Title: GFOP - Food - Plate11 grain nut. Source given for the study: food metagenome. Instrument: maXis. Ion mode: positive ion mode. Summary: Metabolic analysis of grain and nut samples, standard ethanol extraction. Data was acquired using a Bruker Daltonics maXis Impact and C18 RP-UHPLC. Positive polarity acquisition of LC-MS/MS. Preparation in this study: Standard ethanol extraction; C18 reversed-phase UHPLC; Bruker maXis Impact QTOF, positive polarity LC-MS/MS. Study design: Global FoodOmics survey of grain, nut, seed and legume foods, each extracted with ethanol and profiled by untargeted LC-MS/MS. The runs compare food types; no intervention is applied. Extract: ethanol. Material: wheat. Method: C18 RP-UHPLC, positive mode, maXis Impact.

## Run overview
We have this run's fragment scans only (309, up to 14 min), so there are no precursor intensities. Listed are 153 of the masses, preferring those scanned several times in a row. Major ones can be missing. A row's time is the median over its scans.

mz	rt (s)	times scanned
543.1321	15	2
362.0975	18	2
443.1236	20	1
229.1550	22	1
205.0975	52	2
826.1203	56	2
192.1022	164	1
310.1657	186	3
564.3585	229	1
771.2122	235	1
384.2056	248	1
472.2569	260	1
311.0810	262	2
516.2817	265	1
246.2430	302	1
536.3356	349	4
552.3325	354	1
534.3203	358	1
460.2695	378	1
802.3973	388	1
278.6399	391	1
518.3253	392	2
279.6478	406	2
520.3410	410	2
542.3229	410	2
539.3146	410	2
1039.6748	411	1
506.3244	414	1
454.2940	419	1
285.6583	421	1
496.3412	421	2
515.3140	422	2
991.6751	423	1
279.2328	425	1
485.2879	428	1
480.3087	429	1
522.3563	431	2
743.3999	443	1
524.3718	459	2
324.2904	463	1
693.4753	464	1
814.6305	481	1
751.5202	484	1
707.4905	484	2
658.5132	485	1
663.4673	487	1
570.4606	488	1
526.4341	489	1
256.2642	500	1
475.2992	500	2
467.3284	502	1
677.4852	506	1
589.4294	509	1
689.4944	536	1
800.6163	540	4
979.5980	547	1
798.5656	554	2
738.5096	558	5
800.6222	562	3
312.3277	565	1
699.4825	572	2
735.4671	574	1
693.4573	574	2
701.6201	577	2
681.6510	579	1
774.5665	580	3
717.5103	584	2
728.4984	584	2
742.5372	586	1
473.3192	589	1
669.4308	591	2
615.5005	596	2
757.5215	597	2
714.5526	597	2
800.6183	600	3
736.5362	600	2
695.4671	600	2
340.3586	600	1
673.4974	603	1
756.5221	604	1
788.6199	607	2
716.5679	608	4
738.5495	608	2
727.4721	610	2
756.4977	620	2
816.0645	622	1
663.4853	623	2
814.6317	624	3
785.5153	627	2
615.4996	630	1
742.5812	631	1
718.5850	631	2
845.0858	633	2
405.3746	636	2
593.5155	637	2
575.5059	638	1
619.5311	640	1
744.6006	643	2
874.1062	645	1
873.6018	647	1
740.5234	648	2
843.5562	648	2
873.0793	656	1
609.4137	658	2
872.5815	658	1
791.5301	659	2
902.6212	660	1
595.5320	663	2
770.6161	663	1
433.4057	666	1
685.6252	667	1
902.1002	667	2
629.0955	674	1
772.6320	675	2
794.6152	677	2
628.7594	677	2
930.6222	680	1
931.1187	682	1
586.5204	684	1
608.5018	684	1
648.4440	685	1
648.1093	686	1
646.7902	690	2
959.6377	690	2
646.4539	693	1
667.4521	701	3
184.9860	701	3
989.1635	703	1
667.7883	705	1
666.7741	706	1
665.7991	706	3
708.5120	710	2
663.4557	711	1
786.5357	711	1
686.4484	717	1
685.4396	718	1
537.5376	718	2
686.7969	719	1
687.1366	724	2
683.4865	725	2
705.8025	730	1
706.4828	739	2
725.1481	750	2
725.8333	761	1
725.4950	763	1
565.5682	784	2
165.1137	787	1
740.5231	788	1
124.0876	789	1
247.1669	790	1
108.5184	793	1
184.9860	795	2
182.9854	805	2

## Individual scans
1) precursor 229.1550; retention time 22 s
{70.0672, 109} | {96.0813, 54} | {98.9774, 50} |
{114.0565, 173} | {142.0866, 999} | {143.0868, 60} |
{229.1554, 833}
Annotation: Tentatively Tmap, CC(C(=O)N1CCCC1C(=O)[O-])[N+](C)(C)C (C11H21N2O3, [M]+). Confidence 0.67.
Peaks: 96.0813 C6H10N+; 114.0565 C5H8NO2+; 142.0866 C7H12NO2+ (loss of C4H9NO); 229.1554 precursor
Chance of each structure: Tmap, CC(C(=O)N1CCCC1C(=O)[O-])[N+](C)(C)C as [M]+, p=67%; C[N+](C)(C)CCC(=O)N1CCCC1C(=O)O as [M]+ (in silico), p=3%; not listed, p=30%

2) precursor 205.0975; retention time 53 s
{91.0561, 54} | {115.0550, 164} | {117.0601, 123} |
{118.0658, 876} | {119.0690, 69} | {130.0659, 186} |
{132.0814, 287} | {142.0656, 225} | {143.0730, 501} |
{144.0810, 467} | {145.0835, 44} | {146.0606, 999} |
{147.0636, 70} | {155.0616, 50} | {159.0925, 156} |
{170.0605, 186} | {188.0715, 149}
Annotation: Putatively Tryptophan (C11H12N2O2, [M+H]+): NC(Cc1c[nH]c2ccccc12)C(=O)O.
Peaks: 115.0550 C9H7+ (loss of C2H6N2O2); 118.0658 C8H8N+ (*c1c[nH]c2ccccc12); 130.0659 C9H8N+ indolylmethyl (quinolinium); 132.0814 C9H10N+ (*Cc1c[nH]c2ccccc12); 142.0656 C10H8N+ (loss of CH5NO2); 143.0730 C10H9N+•; 144.0810 C10H10N+ (loss of CH3NO2); 146.0606 C9H8NO+ (loss of C2H5NO); 159.0925 C10H11N2+ tryptophan immonium; 170.0605 C11H8NO+ (loss of H2O + NH3); 188.0715 C11H10NO2+ (loss of NH3)

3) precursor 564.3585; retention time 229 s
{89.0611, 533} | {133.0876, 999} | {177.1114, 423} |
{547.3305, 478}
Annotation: [M+NH4]+ of C24H50O13, probably dodecaethylene glycol, OCCOCCOCCOCCOCCOCCOCCOCCOCCOCCOCCOCCO. Confidence 0.75. Class: Organooxygen compounds. A better scan would help confirm this.
Peaks: 89.0611 C4H9O2+ (*CCOCCO); 133.0876 C6H13O3+ (*CCOCCOCCO)
Chance of each structure for C24H50O13 [M+NH4]+: dodecaethylene glycol, OCCOCCOCCOCCOCCOCCOCCOCCOCCOCCOCCOCCO, p=75%; not listed, p=25%

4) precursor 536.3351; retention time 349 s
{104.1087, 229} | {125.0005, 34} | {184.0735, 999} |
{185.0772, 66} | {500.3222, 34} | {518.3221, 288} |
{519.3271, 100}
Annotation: Likely the lipid PC 18:1 (C26H50NO8P, [M+H]+). A better scan would help confirm this. Confidence 0.81.
Peaks: 184.0735 C5H15NO4P+

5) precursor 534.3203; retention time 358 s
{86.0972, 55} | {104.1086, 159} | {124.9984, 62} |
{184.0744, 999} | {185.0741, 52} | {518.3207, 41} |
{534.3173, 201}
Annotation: Tentatively the lipid PC 18:2 (C26H48NO8P, [M+H]+). Confidence 0.63.
Peaks: 86.0972 C5H12N+; 184.0744 C5H15NO4P+; 534.3173 precursor

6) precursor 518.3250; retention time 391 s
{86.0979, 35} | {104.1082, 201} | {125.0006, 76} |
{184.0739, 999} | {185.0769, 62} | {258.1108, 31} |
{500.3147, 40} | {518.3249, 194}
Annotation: Lipid: LPC 18:3 (C26H48NO7P, [M+H]+).
Peaks: 104.1082 C5H14NO+; 125.0006 C2H6O4P+; 184.0739 C5H15NO4P+; 518.3249 precursor

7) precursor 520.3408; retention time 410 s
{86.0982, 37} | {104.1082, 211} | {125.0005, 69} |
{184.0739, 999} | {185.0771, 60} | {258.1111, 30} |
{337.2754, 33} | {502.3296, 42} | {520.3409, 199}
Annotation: [M+H]+ of LPC 18:2, C26H50NO7P (rule-based lipid annotation). Double-bond position and branching are not determined.
Peaks: 104.1082 C5H14NO+; 125.0005 C2H6O4P+; 184.0739 C5H15NO4P+; 520.3409 precursor

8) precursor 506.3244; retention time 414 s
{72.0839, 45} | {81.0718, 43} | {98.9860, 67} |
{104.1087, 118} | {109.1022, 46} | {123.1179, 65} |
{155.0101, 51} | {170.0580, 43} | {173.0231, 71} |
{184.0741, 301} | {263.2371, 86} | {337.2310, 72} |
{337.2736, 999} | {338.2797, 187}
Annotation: Level 3: LPC 17:2 | C25H48NO7P | [M+H]+. Double-bond position and branching are not determined.
Peaks: 109.1022 C8H13+; 123.1179 C9H15+; 170.0580 C4H13NO4P+; 184.0741 C5H15NO4P+

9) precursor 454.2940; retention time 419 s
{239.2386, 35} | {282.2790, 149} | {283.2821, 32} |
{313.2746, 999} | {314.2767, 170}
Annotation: lysophosphatidylethanolamine; LPE 16:0; C21H44NO7P; [M+H]+. The spectrum gives chain length, not branching or attachment site.
Peaks: 313.2746 C19H37O3+

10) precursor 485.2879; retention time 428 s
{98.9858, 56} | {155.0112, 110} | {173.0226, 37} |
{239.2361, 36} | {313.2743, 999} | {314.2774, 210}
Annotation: LPG 16:0, C22H45O9P, [M+H]+ (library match). The spectrum gives chain length, not branching or attachment site.
Peaks: 155.0112 C3H8O5P+; 173.0226 C3H10O6P+; 313.2743 C19H37O3+

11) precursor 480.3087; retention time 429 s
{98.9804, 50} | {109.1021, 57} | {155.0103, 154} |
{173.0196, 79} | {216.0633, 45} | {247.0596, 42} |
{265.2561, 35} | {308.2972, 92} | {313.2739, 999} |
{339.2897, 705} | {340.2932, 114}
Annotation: [M+H]+ of LPE 18:1, C23H46NO7P (rule-based lipid annotation). The chain is known only by its carbons and double bonds.
Peaks: 109.1021 C8H13+; 155.0103 C3H8O5P+; 308.2972 C20H38NO+

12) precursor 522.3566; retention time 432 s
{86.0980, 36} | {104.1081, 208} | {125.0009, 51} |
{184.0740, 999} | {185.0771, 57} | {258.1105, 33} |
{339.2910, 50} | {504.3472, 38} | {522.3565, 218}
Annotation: lysophosphatidylcholine; LPC 18:1; C26H52NO7P; [M+H]+. Double-bond position and branching are not determined.
Peaks: 104.1081 C5H14NO+; 125.0009 C2H6O4P+; 184.0740 C5H15NO4P+; 339.2910 C21H39O3+; 522.3565 precursor

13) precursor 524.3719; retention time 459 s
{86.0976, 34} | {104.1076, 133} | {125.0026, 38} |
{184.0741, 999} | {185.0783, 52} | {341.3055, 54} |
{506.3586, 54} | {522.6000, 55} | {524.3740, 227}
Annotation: lysophosphatidylcholine; LPC 18:0; C26H54NO7P; [M+H]+. Branching and the place of the chain on the backbone are not determined.
Peaks: 104.1076 C5H14NO+; 184.0741 C5H15NO4P+; 341.3055 C21H41O3+; 524.3740 precursor

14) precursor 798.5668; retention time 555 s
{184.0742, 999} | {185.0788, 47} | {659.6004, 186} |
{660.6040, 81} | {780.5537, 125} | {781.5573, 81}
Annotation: [M+H]+ of PC 36:4;O, C44H80NO9P. Confidence 0.92.
Peaks: 184.0742 C5H15NO4P+; 659.6004 C43H79O4+

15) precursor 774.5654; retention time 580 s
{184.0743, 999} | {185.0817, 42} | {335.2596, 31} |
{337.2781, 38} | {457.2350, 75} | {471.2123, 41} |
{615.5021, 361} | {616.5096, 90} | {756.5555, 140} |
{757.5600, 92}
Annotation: Tentatively the lipid PC 34:2;O (C42H80NO9P, [M+H]+). Confidence 0.79.
Peaks: 184.0743 C5H15NO4P+; 185.0817 C9H13O4+; 615.5021 C39H67O5+; 616.5096 C35H71NO5P+; 756.5555 C42H79NO8P+ (loss of H2O)

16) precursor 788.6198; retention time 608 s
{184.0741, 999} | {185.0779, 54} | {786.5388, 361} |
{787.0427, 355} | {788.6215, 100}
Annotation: [M+H]+ of PC 36:1, C44H86NO8P (rule-based lipid annotation). Only the total of carbons and double bonds is known.
Peaks: 184.0741 C5H15NO4P+; 788.6215 precursor

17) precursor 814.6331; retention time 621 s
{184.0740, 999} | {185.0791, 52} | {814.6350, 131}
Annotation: Fragments are those of a phosphatidylcholine. Mass fits PC 38:2, C46H88NO8P, as [M+H]+. Only the total of carbons and double bonds is known.
Peaks: 184.0740 C5H15NO4P+; 814.6350 precursor

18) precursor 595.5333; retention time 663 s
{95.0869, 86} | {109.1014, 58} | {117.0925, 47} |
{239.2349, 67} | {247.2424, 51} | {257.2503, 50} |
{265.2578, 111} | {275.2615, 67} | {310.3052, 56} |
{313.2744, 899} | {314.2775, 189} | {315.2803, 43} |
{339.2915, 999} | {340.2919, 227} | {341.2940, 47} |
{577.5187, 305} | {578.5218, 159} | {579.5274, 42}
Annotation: [M+H]+ of DG 16:0_18:1, C37H70O5; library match, given at the level the spectrum supports. Chain lengths come from the fragments; sn-positions and double-bond positions are open.
Peaks: 109.1014 C8H13+; 247.2424 C18H31+; 313.2744 C19H37O3+; 339.2915 C21H39O3+

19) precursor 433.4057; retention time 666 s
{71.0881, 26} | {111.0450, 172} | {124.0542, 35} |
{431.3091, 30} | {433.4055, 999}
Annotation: Tentatively 5-Tricosyl-1,3-benzenediol, CCCCCCCCCCCCCCCCCCCCCCCc1cc(O)cc(O)c1 or a related isomer (C29H52O2, [M+H]+). A better scan would help confirm this. Confidence 0.57.
Peaks: 111.0450 C6H7O2+; 433.4055 precursor

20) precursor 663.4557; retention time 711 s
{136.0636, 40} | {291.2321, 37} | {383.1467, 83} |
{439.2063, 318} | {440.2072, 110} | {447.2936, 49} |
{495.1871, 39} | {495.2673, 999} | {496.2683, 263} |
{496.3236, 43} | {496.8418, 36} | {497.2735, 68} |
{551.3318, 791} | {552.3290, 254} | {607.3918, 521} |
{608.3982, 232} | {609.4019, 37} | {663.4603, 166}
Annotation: Putatively Tris(2,4-di-tert-butylphenyl)phosphate (C42H63O4P, [M+H]+): CC(C)(C)c1ccc(OP(=O)(Oc2ccc(C(C)(C)C)cc2C(C)(C)C)Oc2ccc(C(C)(C)C)cc2C(C)(C)C)c(C(C)(C)C)c1 A positional isomer or stereoisomer could give the same spectrum.
Peaks: 439.2063 C26H32O4P+; 495.2673 C30H40O4P+; 551.3318 C34H48O4P+; 607.3918 C38H56O4P+ (loss of C4H8); 663.4603 precursor

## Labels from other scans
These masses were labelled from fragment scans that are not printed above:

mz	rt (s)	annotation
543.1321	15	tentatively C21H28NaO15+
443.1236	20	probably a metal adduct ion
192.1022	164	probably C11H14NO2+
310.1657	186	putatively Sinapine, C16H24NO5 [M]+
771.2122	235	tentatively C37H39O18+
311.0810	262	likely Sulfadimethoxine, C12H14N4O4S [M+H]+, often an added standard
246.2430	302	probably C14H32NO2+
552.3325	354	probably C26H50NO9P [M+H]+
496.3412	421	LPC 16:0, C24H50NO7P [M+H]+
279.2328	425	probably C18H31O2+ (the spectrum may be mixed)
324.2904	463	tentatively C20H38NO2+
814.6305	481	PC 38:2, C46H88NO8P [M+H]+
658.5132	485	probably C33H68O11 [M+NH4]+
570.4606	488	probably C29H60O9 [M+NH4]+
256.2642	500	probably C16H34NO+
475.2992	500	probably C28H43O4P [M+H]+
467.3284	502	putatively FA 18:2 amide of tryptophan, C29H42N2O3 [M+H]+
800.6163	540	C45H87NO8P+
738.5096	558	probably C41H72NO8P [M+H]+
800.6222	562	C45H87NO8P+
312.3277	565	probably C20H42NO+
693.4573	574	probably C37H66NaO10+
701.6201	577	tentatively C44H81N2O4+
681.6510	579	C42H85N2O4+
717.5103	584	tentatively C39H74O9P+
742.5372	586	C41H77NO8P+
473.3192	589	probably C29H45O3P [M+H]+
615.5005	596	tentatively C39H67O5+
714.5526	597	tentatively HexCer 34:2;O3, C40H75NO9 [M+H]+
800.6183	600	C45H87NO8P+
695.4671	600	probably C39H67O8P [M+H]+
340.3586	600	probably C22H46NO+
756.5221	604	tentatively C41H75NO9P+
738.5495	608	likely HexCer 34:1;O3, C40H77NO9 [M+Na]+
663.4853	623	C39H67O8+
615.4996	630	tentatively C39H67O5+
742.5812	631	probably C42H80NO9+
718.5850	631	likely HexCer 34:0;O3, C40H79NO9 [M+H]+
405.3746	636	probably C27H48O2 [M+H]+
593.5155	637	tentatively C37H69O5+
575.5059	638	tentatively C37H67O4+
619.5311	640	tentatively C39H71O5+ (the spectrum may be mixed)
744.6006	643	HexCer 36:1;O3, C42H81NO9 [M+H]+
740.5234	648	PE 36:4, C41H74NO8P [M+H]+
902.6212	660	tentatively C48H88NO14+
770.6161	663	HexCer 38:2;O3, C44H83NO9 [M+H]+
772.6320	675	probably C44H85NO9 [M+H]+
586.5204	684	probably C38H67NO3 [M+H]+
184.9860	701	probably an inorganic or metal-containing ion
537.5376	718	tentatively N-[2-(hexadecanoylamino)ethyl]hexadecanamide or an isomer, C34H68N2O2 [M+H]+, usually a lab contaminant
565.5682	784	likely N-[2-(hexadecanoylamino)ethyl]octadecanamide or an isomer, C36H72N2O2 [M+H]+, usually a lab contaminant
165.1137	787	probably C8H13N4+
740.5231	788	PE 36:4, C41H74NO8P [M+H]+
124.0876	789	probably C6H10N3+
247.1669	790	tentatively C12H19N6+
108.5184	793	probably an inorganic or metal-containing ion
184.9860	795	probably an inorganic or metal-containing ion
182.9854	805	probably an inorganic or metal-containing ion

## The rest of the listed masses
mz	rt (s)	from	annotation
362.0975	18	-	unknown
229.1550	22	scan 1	tentatively Tmap, C11H21N2O3 [M]+
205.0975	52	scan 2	putatively Tryptophan, C11H12N2O2 [M+H]+
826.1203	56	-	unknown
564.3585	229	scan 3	likely dodecaethylene glycol, C24H50O13 [M+NH4]+, usually a lab contaminant
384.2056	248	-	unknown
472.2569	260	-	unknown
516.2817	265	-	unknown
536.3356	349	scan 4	likely PC 18:1, C26H50NO8P [M+H]+
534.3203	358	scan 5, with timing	tentatively PC 18:2, C26H48NO8P [M+H]+, though it may just be [M+H-H2O]+ of the molecule that gives 552.3325 (C26H50NO9P)
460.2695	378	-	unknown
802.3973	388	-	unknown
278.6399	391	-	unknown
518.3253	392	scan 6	LPC 18:3, C26H48NO7P [M+H]+
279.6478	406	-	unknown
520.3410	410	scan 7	LPC 18:2, C26H50NO7P [M+H]+
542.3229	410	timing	probably [M+Na]+ of the molecule that gives 520.3410 (LPC 18:2)
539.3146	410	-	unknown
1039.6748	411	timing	probably [2M+H]+ of the molecule that gives 520.3410 (LPC 18:2)
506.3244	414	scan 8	LPC 17:2, C25H48NO7P [M+H]+
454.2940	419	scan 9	LPE 16:0, C21H44NO7P [M+H]+
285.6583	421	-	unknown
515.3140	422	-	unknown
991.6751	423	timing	probably [2M+H]+ of the molecule that gives 496.3412 (LPC 16:0)
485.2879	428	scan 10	putatively LPG 16:0, C22H45O9P [M+H]+
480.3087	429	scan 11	LPE 18:1, C23H46NO7P [M+H]+
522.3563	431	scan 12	LPC 18:1, C26H52NO7P [M+H]+
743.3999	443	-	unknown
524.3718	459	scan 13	LPC 18:0, C26H54NO7P [M+H]+
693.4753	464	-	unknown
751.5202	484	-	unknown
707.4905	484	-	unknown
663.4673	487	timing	probably [M+Na]+ of the molecule that gives 658.5132 (C33H68O11)
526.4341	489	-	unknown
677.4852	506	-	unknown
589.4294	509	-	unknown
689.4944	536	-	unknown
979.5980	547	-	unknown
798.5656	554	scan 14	PC 36:4;O, C44H80NO9P [M+H]+
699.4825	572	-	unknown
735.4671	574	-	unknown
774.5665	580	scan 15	tentatively PC 34:2;O, C42H80NO9P [M+H]+
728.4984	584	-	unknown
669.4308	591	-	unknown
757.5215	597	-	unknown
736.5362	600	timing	probably [M+Na]+ of the molecule that gives 714.5526 (tentatively HexCer 34:2;O3)
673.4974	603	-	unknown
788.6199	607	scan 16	PC 36:1, C44H86NO8P [M+H]+
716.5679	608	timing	probably [M+H]+ of the molecule that gives 738.5495 (likely HexCer 34:1;O3)
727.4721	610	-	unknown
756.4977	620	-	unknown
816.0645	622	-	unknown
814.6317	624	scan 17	PC 38:2, C46H88NO8P [M+H]+
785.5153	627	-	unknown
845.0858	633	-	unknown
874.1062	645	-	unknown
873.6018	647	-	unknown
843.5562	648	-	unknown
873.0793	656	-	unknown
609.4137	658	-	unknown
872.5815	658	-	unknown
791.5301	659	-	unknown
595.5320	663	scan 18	putatively DG 16:0_18:1, C37H70O5 [M+H]+
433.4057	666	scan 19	tentatively 5-Tricosyl-1,3-benzenediol or an isomer, C29H52O2 [M+H]+
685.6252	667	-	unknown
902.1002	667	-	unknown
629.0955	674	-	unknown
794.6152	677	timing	probably [M+Na]+ of the molecule that gives 772.6320 (C44H85NO9)
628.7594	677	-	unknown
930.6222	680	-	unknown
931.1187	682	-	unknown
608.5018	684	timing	probably [M+Na]+ of the molecule that gives 586.5204 (C38H67NO3)
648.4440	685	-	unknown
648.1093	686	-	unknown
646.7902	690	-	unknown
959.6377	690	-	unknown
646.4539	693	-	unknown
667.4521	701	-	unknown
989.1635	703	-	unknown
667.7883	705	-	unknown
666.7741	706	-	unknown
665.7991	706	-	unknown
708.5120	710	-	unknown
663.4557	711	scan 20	putatively Tris(2,4-di-tert-butylphenyl)phosphate, C42H63O4P [M+H]+, usually a lab contaminant
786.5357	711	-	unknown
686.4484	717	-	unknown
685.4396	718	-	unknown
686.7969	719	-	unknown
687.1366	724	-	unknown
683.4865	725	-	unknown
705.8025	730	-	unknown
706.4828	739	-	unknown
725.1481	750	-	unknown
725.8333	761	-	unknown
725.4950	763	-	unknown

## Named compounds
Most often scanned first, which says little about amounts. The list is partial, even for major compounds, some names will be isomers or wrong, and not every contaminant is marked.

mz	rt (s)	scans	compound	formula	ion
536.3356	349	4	likely PC 18:1	C26H50NO8P	[M+H]+
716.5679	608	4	likely HexCer 34:1;O3	C40H77NO9	probably [M+H]+
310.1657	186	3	putatively Sinapine	C16H24NO5	[M]+
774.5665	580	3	tentatively PC 34:2;O	C42H80NO9P	[M+H]+
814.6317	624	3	PC 38:2	C46H88NO8P	[M+H]+
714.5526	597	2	tentatively HexCer 34:2;O3	C40H75NO9	[M+H]+
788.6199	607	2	PC 36:1	C44H86NO8P	[M+H]+
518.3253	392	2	LPC 18:3	C26H48NO7P	[M+H]+
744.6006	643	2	HexCer 36:1;O3	C42H81NO9	[M+H]+
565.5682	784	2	likely N-[2-(hexadecanoylamino)ethyl]octadecanamide or an isomer, usually a lab contaminant	C36H72N2O2	[M+H]+
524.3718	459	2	LPC 18:0	C26H54NO7P	[M+H]+
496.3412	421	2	LPC 16:0	C24H50NO7P	[M+H]+
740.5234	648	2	PE 36:4	C41H74NO8P	[M+H]+
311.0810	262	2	likely Sulfadimethoxine, often an added standard	C12H14N4O4S	[M+H]+
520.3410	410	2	LPC 18:2	C26H50NO7P	[M+H]+
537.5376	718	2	tentatively N-[2-(hexadecanoylamino)ethyl]hexadecanamide or an isomer, usually a lab contaminant	C34H68N2O2	[M+H]+
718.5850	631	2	likely HexCer 34:0;O3	C40H79NO9	[M+H]+
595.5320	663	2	putatively DG 16:0_18:1	C37H70O5	[M+H]+
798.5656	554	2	PC 36:4;O	C44H80NO9P	[M+H]+
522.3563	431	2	LPC 18:1	C26H52NO7P	[M+H]+
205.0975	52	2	putatively Tryptophan	C11H12N2O2	[M+H]+
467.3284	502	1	putatively FA 18:2 amide of tryptophan	C29H42N2O3	[M+H]+
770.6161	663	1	HexCer 38:2;O3	C44H83NO9	[M+H]+
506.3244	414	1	LPC 17:2	C25H48NO7P	[M+H]+
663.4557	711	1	putatively Tris(2,4-di-tert-butylphenyl)phosphate, usually a lab contaminant	C42H63O4P	[M+H]+
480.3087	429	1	LPE 18:1	C23H46NO7P	[M+H]+
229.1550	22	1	tentatively Tmap	C11H21N2O3	[M]+
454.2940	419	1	LPE 16:0	C21H44NO7P	[M+H]+
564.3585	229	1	likely dodecaethylene glycol, usually a lab contaminant	C24H50O13	[M+NH4]+
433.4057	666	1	tentatively 5-Tricosyl-1,3-benzenediol or an isomer	C29H52O2	[M+H]+
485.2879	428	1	putatively LPG 16:0	C22H45O9P	[M+H]+